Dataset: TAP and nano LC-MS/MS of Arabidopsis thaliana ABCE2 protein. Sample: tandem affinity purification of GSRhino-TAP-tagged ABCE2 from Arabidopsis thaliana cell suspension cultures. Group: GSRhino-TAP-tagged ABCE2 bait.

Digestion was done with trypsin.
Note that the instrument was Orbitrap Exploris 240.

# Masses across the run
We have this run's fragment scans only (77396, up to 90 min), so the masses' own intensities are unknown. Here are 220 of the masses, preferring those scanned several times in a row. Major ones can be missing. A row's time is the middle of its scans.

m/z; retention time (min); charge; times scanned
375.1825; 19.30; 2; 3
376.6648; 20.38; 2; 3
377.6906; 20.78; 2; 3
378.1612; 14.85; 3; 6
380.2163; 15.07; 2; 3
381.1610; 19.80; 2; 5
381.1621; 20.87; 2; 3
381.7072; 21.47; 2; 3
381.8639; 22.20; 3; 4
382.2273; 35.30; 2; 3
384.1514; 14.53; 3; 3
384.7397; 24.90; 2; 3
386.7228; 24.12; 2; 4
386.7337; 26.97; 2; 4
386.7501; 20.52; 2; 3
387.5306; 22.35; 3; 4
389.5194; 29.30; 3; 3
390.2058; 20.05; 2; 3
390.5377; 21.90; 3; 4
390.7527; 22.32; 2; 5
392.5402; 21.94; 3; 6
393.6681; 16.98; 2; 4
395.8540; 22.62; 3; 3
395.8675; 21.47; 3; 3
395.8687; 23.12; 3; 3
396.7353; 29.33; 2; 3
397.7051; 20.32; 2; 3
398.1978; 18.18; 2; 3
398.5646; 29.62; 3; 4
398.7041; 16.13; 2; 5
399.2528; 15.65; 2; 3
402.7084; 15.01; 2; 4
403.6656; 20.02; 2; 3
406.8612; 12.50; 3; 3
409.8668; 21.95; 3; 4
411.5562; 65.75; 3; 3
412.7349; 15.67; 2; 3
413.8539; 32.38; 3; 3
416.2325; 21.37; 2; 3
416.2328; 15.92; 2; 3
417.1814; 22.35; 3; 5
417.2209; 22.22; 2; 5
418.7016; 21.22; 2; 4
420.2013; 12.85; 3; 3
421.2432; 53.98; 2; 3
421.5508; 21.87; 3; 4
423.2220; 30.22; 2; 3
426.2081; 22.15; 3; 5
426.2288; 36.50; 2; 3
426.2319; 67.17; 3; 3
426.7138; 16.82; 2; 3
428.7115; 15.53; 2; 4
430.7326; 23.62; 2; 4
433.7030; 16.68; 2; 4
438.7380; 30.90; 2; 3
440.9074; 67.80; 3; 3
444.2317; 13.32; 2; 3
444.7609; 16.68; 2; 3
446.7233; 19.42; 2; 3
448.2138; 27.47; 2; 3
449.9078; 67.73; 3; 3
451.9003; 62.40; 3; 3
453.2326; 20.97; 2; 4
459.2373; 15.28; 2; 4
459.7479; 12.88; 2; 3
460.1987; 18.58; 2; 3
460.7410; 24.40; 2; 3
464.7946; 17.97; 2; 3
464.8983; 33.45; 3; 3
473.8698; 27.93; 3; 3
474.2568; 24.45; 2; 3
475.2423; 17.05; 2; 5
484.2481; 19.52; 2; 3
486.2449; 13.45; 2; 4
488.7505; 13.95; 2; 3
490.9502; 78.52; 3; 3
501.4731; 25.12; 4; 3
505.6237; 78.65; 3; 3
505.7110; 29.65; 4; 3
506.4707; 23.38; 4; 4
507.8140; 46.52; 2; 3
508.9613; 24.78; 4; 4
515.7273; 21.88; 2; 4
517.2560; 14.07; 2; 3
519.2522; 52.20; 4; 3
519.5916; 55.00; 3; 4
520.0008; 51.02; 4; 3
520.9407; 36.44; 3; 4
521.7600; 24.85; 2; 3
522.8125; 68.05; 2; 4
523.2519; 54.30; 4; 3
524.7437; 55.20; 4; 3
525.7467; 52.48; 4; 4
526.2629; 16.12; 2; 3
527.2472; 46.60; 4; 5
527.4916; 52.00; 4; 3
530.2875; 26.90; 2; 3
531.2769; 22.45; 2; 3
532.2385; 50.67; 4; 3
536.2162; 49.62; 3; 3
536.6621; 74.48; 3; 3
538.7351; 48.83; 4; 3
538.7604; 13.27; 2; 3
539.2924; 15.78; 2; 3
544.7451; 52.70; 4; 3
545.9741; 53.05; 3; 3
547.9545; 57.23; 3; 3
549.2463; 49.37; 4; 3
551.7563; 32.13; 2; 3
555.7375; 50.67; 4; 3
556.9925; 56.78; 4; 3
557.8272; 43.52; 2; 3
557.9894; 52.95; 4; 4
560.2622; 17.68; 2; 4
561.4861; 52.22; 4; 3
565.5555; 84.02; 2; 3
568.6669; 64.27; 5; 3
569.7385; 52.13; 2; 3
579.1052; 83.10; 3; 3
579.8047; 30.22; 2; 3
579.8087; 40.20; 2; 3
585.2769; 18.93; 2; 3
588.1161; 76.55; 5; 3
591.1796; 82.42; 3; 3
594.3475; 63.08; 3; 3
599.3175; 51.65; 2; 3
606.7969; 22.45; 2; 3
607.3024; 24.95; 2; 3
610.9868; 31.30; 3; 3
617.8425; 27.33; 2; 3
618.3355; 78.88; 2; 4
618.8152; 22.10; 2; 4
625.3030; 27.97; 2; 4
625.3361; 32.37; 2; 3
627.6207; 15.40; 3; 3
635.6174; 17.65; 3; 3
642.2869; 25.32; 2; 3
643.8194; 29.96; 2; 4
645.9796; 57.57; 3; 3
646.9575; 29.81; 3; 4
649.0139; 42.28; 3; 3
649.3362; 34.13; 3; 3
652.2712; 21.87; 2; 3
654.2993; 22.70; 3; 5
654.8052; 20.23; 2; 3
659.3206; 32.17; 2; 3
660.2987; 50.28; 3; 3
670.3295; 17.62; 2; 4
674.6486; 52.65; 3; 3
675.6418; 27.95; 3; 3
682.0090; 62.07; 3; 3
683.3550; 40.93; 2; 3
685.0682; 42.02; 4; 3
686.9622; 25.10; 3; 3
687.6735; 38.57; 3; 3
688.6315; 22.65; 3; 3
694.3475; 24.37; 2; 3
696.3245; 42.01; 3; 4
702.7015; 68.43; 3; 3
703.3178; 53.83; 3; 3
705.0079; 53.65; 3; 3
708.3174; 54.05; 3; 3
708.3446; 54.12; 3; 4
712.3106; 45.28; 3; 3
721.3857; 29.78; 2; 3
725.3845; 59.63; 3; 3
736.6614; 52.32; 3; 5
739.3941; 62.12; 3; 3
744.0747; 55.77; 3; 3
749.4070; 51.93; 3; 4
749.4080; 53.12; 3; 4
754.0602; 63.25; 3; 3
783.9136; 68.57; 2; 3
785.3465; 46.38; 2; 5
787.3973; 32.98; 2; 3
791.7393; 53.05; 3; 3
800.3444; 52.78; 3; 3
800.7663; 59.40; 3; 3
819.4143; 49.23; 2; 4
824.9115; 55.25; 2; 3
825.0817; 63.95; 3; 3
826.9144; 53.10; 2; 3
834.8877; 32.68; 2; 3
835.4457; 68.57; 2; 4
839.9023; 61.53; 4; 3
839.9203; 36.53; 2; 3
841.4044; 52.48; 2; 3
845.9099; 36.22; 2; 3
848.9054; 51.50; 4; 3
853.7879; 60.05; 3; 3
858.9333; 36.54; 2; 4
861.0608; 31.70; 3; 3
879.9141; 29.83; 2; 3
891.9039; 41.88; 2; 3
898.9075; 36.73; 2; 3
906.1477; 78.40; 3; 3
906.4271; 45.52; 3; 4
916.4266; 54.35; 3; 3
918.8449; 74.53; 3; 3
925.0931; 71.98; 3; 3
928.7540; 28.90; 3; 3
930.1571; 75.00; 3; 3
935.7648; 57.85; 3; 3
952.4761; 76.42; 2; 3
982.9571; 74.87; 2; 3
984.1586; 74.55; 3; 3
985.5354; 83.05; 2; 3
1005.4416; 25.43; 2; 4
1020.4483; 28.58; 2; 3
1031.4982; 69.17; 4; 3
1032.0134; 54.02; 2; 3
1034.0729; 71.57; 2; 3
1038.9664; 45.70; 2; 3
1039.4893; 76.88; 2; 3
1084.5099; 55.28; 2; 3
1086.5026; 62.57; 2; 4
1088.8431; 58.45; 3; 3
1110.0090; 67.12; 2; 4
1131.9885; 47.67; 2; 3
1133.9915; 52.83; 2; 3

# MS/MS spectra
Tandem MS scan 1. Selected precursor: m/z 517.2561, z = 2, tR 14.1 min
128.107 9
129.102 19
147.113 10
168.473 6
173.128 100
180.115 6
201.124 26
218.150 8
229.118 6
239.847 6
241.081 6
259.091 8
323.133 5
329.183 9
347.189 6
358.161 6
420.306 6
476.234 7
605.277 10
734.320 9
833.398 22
Leading candidate: TVVEEEEAK 99%
Ions assigned: {"129.102": "y1-H2O", "147.113": "y1", "173.128": "a2", "201.124": "b2", "218.150": "y2", "229.118": "internal VE", "241.081": "internal EE-H2O", "259.091": "internal EE", "329.183": "y3-H2O", "347.189": "y3", "358.161": "internal VEE", "476.234": "y4", "605.277": "y5", "734.320": "y6"}

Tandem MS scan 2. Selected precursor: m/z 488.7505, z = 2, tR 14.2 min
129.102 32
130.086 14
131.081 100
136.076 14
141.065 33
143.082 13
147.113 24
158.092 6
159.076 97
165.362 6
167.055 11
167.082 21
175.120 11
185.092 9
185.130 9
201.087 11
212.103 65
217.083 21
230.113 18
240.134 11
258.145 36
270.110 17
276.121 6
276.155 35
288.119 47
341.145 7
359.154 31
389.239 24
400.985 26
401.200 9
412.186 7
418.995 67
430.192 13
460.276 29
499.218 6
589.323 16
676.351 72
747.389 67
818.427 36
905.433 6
Leading candidate: ASAASEAIEK 99%
Ions assigned: {"129.102": "y1-H2O", "130.086": "y1-NH3", "131.081": "a2", "141.065": "b2-H2O", "143.082": "internal AA", "147.113": "y1", "159.076": "b2", "185.130": "internal AI", "201.087": "internal EA", "212.103": "b3-H2O", "217.083": "internal SE", "230.113": "b3", "258.145": "y2-H2O", "270.110": "internal ASE-H2O", "276.155": "y2", "288.119": "internal ASE", "359.154": "internal AASE", "389.239": "y3", "401.200": "y8-NH3²⁺", "460.276": "y4", "499.218": "b6-H2O", "589.323": "y5", "676.351": "y6", "747.389": "y7", "818.427": "y8"}

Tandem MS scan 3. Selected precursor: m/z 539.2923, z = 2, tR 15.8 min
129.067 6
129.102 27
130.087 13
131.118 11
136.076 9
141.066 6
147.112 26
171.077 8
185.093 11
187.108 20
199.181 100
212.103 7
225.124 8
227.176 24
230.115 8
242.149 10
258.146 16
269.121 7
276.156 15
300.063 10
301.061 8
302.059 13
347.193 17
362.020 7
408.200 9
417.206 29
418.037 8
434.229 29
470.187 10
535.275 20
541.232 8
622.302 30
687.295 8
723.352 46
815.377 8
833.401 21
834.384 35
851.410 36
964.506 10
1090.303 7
Leading candidate: LLQTSTSAEK 99%
Ions assigned: {"129.102": "y1-H2O", "130.087": "y1-NH3", "147.112": "y1", "199.181": "a2", "212.103": "internal QT-H2O", "227.176": "b2", "230.115": "internal QT", "242.149": "internal LQ", "258.146": "y2-H2O", "276.156": "y2", "347.193": "y3", "417.206": "y4-NH3", "434.229": "y4", "535.275": "y5", "622.302": "y6", "723.352": "y7", "833.401": "y8-H2O", "834.384": "y8-NH3", "851.410": "y8", "964.506": "y9"}

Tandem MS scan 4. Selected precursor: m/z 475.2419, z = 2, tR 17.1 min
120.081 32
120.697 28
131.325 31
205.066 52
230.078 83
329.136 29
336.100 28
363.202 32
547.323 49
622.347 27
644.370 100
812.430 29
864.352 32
Leading candidate: M[Oxidation]GTPALTSR 99%
Ions assigned: {"205.066": "b2", "363.202": "y3", "547.323": "y5", "644.370": "y6"}

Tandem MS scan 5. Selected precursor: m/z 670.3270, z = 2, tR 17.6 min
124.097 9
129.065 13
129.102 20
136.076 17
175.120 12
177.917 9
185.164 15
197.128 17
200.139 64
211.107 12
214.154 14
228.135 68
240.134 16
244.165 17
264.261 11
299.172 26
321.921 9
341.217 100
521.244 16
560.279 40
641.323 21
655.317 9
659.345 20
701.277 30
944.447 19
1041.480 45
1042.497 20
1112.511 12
Leading candidate: NLAPSSEGGGEPPK 90%
Ions assigned: {"129.102": "y1-H2O", "200.139": "a2", "211.107": "b2-NH3", "228.135": "b2", "244.165": "y2", "299.172": "b3", "341.217": "y3", "521.244": "y11²⁺", "641.323": "y7", "1041.480": "y11", "1112.511": "y12"}

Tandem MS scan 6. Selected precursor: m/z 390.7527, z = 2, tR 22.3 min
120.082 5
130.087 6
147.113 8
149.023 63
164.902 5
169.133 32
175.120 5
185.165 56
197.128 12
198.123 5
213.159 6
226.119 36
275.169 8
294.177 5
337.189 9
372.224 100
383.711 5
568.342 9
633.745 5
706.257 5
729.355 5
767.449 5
Leading candidate: VLPVPQK 85% / something else 15%
Ions assigned: {"130.087": "y1-NH3", "147.113": "y1", "169.133": "internal PV-CO", "185.165": "a2", "197.128": "internal PV", "198.123": "internal PQ-CO", "213.159": "b2", "226.119": "internal PQ", "275.169": "y2", "372.224": "y3", "568.342": "y5"}

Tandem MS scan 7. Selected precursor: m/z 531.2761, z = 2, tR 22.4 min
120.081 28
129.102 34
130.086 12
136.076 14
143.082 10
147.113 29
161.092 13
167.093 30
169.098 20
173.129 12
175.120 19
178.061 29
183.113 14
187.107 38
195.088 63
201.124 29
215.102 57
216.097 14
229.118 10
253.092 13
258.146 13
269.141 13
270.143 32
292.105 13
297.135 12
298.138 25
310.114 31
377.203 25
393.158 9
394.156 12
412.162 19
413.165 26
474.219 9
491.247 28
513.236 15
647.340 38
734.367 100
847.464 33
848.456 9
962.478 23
Leading candidate: VDISGVNTEK 99%
Ions assigned: {"129.102": "y1-H2O", "130.086": "y1-NH3", "147.113": "y1", "173.129": "internal IS-CO", "183.113": "internal IS-H2O", "187.107": "a2", "201.124": "internal IS", "215.102": "b2", "216.097": "internal NT", "229.118": "internal DI", "258.146": "y2-H2O", "377.203": "y3", "474.219": "y4-NH3", "491.247": "y4", "647.340": "y6", "734.367": "y7", "847.464": "y8", "962.478": "y9"}

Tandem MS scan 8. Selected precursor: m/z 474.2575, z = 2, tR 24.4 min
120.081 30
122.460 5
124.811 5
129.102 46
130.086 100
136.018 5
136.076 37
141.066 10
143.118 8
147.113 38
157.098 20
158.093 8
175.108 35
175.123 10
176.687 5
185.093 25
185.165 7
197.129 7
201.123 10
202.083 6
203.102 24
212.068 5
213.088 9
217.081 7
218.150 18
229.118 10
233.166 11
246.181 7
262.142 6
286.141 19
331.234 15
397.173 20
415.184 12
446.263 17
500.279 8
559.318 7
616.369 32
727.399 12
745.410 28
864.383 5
Leading candidate: TTEGIDLAK 99%
Ions assigned: {"129.102": "y1-H2O", "130.086": "y1-NH3", "147.113": "y1", "175.108": "a2", "185.093": "b2-H2O", "201.123": "y2-NH3", "203.102": "b2", "218.150": "y2", "229.118": "internal ID", "286.141": "internal GID", "331.234": "y3", "415.184": "internal EGID", "446.263": "y4", "616.369": "y6", "727.399": "y7-H2O", "745.410": "y7"}

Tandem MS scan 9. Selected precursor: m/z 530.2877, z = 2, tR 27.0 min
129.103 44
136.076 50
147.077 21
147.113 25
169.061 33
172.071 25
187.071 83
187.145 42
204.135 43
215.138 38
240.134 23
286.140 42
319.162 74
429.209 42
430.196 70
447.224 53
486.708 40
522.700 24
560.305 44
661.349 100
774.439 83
Leading candidate: EGVITIQDGK 99%
Ions assigned: {"129.103": "y1-H2O", "147.113": "y1", "169.061": "b2-H2O", "187.071": "b2", "187.145": "internal IT-CO", "204.135": "y2", "215.138": "internal IT", "286.140": "b3", "319.162": "y3", "429.209": "y4-H2O", "430.196": "y4-NH3", "447.224": "y4", "560.305": "y5", "661.349": "y6", "774.439": "y7"}

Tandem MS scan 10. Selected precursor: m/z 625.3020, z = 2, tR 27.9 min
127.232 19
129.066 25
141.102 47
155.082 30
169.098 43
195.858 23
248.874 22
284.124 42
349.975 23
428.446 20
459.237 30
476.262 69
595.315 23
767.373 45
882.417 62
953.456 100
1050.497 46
Leading candidate: AGAPADYQPGFR 99%
Ions assigned: {"129.066": "b2", "141.102": "internal AP-CO", "155.082": "internal PG", "169.098": "internal AP", "284.124": "internal PAD", "459.237": "y4-NH3", "476.262": "y4", "767.373": "y6", "882.417": "y7", "953.456": "y8", "1050.497": "y9"}

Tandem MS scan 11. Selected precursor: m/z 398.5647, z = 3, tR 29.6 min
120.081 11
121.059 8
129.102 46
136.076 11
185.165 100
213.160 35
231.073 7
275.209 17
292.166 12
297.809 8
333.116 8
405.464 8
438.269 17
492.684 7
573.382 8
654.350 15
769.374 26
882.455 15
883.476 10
Leading candidate: VLVLDTDYKK 99%
Ions assigned: {"129.102": "y1-H2O", "136.076": "imm(Y)", "185.165": "a2", "213.160": "b2", "275.209": "y2", "292.166": "internal YK", "438.269": "y3", "654.350": "y5", "769.374": "y6", "882.455": "y7"}

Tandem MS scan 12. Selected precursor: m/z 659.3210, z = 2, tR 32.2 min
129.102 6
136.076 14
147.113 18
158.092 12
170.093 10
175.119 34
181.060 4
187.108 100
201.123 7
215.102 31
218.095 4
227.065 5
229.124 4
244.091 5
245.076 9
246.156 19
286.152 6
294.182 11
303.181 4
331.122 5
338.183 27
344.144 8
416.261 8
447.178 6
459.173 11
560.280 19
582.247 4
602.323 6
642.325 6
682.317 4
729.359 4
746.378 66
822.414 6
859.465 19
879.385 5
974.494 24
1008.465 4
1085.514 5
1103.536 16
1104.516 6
Leading candidate: DVEN[Deamidated]LSGGELQR 99%
Ions assigned: {"158.092": "y1-NH3", "175.119": "y1", "187.108": "a2", "201.123": "internal LS", "215.102": "b2", "227.065": "internal EN[Deamidated]-H2O", "244.091": "internal GGE", "245.076": "internal EN[Deamidated]", "286.152": "y2-NH3", "303.181": "y2", "331.122": "internal SGGE", "344.144": "b3", "416.261": "y3", "459.173": "b4", "602.323": "y5", "642.325": "y6-NH3", "729.359": "y7-NH3", "746.378": "y7", "859.465": "y8", "974.494": "y9", "1085.514": "y10-H2O", "1103.536": "y10"}

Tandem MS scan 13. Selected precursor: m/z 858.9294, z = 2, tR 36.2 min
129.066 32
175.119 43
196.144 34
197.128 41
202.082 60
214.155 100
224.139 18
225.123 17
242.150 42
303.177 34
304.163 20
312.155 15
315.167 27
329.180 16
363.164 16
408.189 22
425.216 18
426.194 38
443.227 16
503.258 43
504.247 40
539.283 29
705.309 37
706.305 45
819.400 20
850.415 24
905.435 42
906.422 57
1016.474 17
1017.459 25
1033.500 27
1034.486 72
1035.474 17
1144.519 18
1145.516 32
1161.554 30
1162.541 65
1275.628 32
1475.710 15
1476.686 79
Leading candidate: QISNLQQSISDAEQR 99%
Ions assigned: {"175.119": "y1", "202.082": "internal SN", "214.155": "a2", "224.139": "b2-H2O", "225.123": "b2-NH3", "242.150": "b2", "303.177": "y2", "312.155": "b3-NH3", "315.167": "internal ISN", "329.180": "b3", "425.216": "b4-H2O", "426.194": "b4-NH3", "443.227": "b4", "503.258": "y4", "539.283": "b5-NH3", "705.309": "y6", "850.415": "precursor-NH3²⁺", "905.435": "y8", "1016.474": "y9-NH3", "1033.500": "y9", "1144.519": "y10-NH3", "1161.554": "y10", "1475.710": "y13"}

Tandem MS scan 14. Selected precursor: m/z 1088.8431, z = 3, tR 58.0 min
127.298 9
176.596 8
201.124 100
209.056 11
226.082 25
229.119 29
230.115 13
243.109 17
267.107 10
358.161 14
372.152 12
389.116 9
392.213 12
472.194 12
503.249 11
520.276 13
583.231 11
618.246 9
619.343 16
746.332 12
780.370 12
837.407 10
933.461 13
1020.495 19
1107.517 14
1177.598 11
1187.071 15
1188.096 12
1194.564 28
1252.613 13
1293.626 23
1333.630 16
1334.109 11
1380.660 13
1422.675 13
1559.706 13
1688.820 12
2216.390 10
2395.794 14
Leading candidate: DIENQYETQITQIEHEVSSSGQEVQSSAK 90%
Ions assigned: {"201.124": "a2", "229.119": "b2", "230.115": "internal TQ", "243.109": "internal NQ", "267.107": "internal EH", "358.161": "b3", "372.152": "internal ENQ", "392.213": "y4", "503.249": "y5-NH3", "520.276": "y5", "583.231": "b5-NH3", "619.343": "y6", "780.370": "y15²⁺", "933.461": "y9", "1020.495": "y10", "1107.517": "y11", "1187.071": "y22²⁺", "1194.564": "y12", "1293.626": "y13", "1422.675": "y14", "1559.706": "y15"}

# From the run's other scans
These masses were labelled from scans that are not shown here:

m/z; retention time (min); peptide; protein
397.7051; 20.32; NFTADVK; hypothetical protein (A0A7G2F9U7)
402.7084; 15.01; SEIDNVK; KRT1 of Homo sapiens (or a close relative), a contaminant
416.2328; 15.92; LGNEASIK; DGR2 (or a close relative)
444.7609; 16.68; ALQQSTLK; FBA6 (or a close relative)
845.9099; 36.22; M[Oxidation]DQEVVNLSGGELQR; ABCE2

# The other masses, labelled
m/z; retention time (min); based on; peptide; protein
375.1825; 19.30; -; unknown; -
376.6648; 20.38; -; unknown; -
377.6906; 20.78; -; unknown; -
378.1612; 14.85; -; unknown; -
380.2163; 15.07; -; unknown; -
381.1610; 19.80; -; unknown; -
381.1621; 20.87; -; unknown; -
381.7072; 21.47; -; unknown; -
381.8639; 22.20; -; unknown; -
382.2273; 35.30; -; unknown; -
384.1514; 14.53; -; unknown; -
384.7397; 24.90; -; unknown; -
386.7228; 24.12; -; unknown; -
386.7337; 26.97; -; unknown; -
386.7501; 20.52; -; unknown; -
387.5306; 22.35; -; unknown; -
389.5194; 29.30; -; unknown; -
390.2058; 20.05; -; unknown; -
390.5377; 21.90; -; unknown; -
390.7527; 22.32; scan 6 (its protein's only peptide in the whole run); VLPVPQK; CSN2 of Bos taurus, a contaminant (rests on one peptide)
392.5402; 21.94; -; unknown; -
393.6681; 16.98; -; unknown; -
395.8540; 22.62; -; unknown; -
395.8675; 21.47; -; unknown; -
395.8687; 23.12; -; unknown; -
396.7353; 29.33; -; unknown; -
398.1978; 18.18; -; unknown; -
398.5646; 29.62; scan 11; VLVLDTDYKK; LGB of Bos taurus, a contaminant
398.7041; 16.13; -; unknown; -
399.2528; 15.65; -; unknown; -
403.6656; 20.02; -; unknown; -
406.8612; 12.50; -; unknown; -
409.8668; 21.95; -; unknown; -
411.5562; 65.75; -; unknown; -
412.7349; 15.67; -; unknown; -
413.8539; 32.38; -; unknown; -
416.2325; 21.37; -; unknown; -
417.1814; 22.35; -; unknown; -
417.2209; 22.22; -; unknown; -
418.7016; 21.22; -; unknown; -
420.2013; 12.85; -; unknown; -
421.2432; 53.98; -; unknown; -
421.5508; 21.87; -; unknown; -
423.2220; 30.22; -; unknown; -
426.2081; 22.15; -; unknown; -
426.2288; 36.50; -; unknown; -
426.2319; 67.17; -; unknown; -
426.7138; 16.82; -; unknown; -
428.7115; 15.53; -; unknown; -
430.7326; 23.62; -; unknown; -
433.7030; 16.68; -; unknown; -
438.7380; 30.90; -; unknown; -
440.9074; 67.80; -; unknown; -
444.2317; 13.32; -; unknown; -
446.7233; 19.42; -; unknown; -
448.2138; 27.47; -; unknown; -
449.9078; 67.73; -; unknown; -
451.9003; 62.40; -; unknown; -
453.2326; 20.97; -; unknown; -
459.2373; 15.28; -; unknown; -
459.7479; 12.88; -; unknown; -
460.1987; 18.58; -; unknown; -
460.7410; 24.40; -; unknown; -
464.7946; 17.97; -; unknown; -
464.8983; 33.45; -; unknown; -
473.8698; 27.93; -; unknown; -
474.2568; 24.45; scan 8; TTEGIDLAK; HSP70-10
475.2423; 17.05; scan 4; M[Oxidation]GTPALTSR; SHM2 (or a close relative)
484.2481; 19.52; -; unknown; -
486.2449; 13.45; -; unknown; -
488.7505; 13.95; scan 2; ASAASEAIEK; STR1
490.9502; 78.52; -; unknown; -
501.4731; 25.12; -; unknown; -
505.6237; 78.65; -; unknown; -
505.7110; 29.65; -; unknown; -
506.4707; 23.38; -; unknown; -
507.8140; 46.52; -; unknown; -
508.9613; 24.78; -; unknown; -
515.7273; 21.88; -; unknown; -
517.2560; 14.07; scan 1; TVVEEEEAK; GSTF6 (or a close relative)
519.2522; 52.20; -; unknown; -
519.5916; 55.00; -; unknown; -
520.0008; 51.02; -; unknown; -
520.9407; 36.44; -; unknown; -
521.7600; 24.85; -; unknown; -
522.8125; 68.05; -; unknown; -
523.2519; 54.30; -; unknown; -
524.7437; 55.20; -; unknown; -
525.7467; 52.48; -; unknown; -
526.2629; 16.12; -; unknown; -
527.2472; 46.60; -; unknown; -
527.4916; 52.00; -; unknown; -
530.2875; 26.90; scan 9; EGVITIQDGK; At2g33210 (or a close relative)
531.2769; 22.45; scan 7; VDISGVNTEK; a variant or close relative of RPL6B
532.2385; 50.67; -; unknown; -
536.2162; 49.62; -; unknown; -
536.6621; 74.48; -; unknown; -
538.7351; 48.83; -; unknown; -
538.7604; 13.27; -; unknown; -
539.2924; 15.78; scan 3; LLQTSTSAEK; PAC1
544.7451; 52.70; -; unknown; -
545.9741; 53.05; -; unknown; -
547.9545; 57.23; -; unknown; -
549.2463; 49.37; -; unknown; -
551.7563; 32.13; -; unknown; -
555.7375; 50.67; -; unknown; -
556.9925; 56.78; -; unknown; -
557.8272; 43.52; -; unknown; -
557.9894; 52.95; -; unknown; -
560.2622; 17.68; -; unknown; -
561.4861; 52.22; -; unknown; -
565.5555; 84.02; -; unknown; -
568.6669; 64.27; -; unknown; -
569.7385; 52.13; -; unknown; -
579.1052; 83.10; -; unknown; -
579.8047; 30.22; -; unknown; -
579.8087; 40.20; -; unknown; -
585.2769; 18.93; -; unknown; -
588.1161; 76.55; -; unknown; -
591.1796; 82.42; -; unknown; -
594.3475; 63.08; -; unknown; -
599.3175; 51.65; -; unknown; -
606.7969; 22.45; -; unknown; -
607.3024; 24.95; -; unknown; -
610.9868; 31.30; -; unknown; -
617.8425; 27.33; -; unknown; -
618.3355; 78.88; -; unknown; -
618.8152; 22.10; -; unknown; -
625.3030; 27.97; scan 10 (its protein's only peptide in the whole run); AGAPADYQPGFR; RPS10B (rests on one peptide)
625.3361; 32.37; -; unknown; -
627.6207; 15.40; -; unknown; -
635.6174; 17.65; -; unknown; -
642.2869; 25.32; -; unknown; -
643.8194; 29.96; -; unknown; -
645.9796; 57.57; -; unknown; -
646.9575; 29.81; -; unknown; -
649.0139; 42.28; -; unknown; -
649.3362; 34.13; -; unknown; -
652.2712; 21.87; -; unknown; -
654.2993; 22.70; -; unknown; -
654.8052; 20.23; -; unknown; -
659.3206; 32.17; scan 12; DVEN[Deamidated]LSGGELQR; ABCE2
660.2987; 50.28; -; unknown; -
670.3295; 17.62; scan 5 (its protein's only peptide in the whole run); NLAPSSEGGGEPPK; MSD1 (rests on one peptide)
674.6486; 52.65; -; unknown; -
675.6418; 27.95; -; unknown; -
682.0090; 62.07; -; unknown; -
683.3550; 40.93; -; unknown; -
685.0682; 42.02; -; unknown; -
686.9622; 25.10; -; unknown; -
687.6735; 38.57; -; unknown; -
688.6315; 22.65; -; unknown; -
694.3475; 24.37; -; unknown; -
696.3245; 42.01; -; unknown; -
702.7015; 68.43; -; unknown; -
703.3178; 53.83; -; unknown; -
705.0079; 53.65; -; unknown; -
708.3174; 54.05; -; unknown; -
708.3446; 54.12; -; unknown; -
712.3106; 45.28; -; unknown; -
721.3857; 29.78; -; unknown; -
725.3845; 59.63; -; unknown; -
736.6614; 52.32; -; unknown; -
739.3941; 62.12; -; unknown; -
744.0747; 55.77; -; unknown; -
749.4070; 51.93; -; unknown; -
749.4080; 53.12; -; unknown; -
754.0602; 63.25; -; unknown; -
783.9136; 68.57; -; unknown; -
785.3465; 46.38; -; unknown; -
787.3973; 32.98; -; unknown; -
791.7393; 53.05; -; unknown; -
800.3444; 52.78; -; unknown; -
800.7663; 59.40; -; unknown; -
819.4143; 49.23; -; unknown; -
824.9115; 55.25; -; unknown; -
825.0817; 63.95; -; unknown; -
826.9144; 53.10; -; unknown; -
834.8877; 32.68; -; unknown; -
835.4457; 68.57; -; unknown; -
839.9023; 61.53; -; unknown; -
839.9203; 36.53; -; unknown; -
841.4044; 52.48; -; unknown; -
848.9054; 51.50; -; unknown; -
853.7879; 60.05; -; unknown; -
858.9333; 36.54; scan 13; QISNLQQSISDAEQR; KRT1 of Homo sapiens (or a close relative), a contaminant
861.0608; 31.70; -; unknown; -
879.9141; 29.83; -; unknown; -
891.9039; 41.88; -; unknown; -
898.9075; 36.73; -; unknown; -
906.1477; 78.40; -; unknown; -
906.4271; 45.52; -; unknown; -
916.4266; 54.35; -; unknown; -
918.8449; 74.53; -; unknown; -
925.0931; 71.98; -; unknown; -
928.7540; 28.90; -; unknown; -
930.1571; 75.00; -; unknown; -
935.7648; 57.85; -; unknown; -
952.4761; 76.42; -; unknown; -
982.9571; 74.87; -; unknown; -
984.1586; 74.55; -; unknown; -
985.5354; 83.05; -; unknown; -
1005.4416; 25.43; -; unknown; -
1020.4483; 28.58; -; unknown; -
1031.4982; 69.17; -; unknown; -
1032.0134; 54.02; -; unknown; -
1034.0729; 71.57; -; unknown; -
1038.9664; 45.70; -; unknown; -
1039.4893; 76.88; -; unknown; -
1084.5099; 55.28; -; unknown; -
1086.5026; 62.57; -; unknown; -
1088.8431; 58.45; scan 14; DIENQYETQITQIEHEVSSSGQEVQSSAK; KRT9 of Homo sapiens (or a close relative), a contaminant
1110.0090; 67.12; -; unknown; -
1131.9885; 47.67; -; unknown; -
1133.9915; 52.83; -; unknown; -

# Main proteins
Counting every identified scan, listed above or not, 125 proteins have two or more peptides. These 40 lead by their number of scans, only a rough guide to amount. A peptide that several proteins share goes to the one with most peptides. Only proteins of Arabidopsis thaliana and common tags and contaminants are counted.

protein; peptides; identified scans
Keratin, type II cytoskeletal 1 (KRT1, P04264, Homo sapiens), a common contaminant; 33; 94
Streptavidin (P22629, Streptomyces avidinii), a common contaminant; 13; 93
Trypsin (P00761, Sus scrofa), a common contaminant; 6; 66
ABC transporter E family member 2 (ABCE2, Q8LPJ4); 25; 59
Keratin, type I cytoskeletal 9 (KRT9, P35527, Homo sapiens), a common contaminant; 22; 55
Glutathione S-transferase class-mu 26 kDa isozyme (P08515, Schistosoma japonicum); 11; 40
Keratin, type I cytoskeletal 10 (KRT10, P13645, Homo sapiens), a common contaminant; 17; 38
Keratin, type II cytoskeletal 2 epidermal (KRT2, P35908, Homo sapiens), a common contaminant; 20; 32
Glyceraldehyde-3-phosphate dehydrogenase GAPC1, cytosolic (GAPC1, P25858); 19; 29
Keratin, type II cytoskeletal 5 (KRT5, P13647, Homo sapiens), a common contaminant; 13; 15
Chaperonin CPN60-like 1, mitochondrial (At2g33210, Q8L7B5); 10; 12
Elongation factor 1-alpha 1 (A1, P0DH99); 8; 12
Keratin, type I cytoskeletal 16 (KRT16, P08779, Homo sapiens), a common contaminant; 9; 10
ATP synthase subunit alpha, mitochondrial (ATPA, P92549); 8; 8
ATP synthase subunit beta-1, mitochondrial (At5g08670, P83483) (or a close relative); 7; 8
Small ribosomal subunit protein uS7z (RPS5A, Q9ZUT9); 5; 8
Ribulose bisphosphate carboxylase/oxygenase activase, chloroplastic (RCA, P10896); 3; 8
Heat shock protein 90-2 (HSP90-2, P55737) (or a close relative); 7; 7
Heat shock 70 kDa protein 3 (HSP70-3, O65719); 7; 7
Keratin, type II cytoskeletal 6B (KRT6B, P04259, Homo sapiens), a common contaminant; 7; 7
Actin-12 (ACT12, P53497) (or a close relative); 5; 7
Elongation factor Tu, chloroplastic (TUFA, P17745); 5; 7
Chaperonin 60 subunit alpha 1, chloroplastic (CPN60A1, P21238); 6; 6
Dihydrolipoyl dehydrogenase 2, mitochondrial (LPD2, Q9M5K2); 6; 6
Albumin (ALB, P02769, Bos taurus), a common contaminant; 5; 6
ATP synthase subunit alpha, chloroplastic (atpA, P56757); 4; 6
ADP,ATP carrier protein 2, mitochondrial (AAC2, P40941); 5; 5
Chaperonin 60 subunit beta 3, chloroplastic (CPN60B3, C0Z361); 4; 5
Proteasome subunit alpha type-4-A (PAC1, O81148); 4; 5
Glyceraldehyde-3-phosphate dehydrogenase GAPC2, cytosolic (GAPC2, Q9FX54); 2; 5
Large ribosomal subunit protein uL30x (RPL7C, P60039); 4; 4
Protein DUF642 L-GALACTONO-1,4-LACTONE-RESPONSIVE GENE 2 (DGR2, Q94F20); 4; 4
6-phosphogluconate dehydrogenase, decarboxylating 3, chloroplastic (PGD3, Q9FFR3); 4; 4
Histone deacetylase HDT2 (HDT2, Q56WH4); 4; 4
Beta-lactoglobulin (LGB, P02754, Bos taurus), a common contaminant; 4; 4
Desmoglein-1 (DSG1, Q02413, Homo sapiens), a common contaminant; 4; 4
hypothetical protein (AT9943_LOCUS19623, A0A7G2FBV7) (or a close relative); 4; 4
Endoglucanase 9 (CEL3, Q9C9H5); 3; 4
Large ribosomal subunit protein uL6z/uL6y (RPL9B, P49209); 3; 4
Heat shock protein 90-6, mitochondrial (HSP90-6, F4JFN3); 3; 3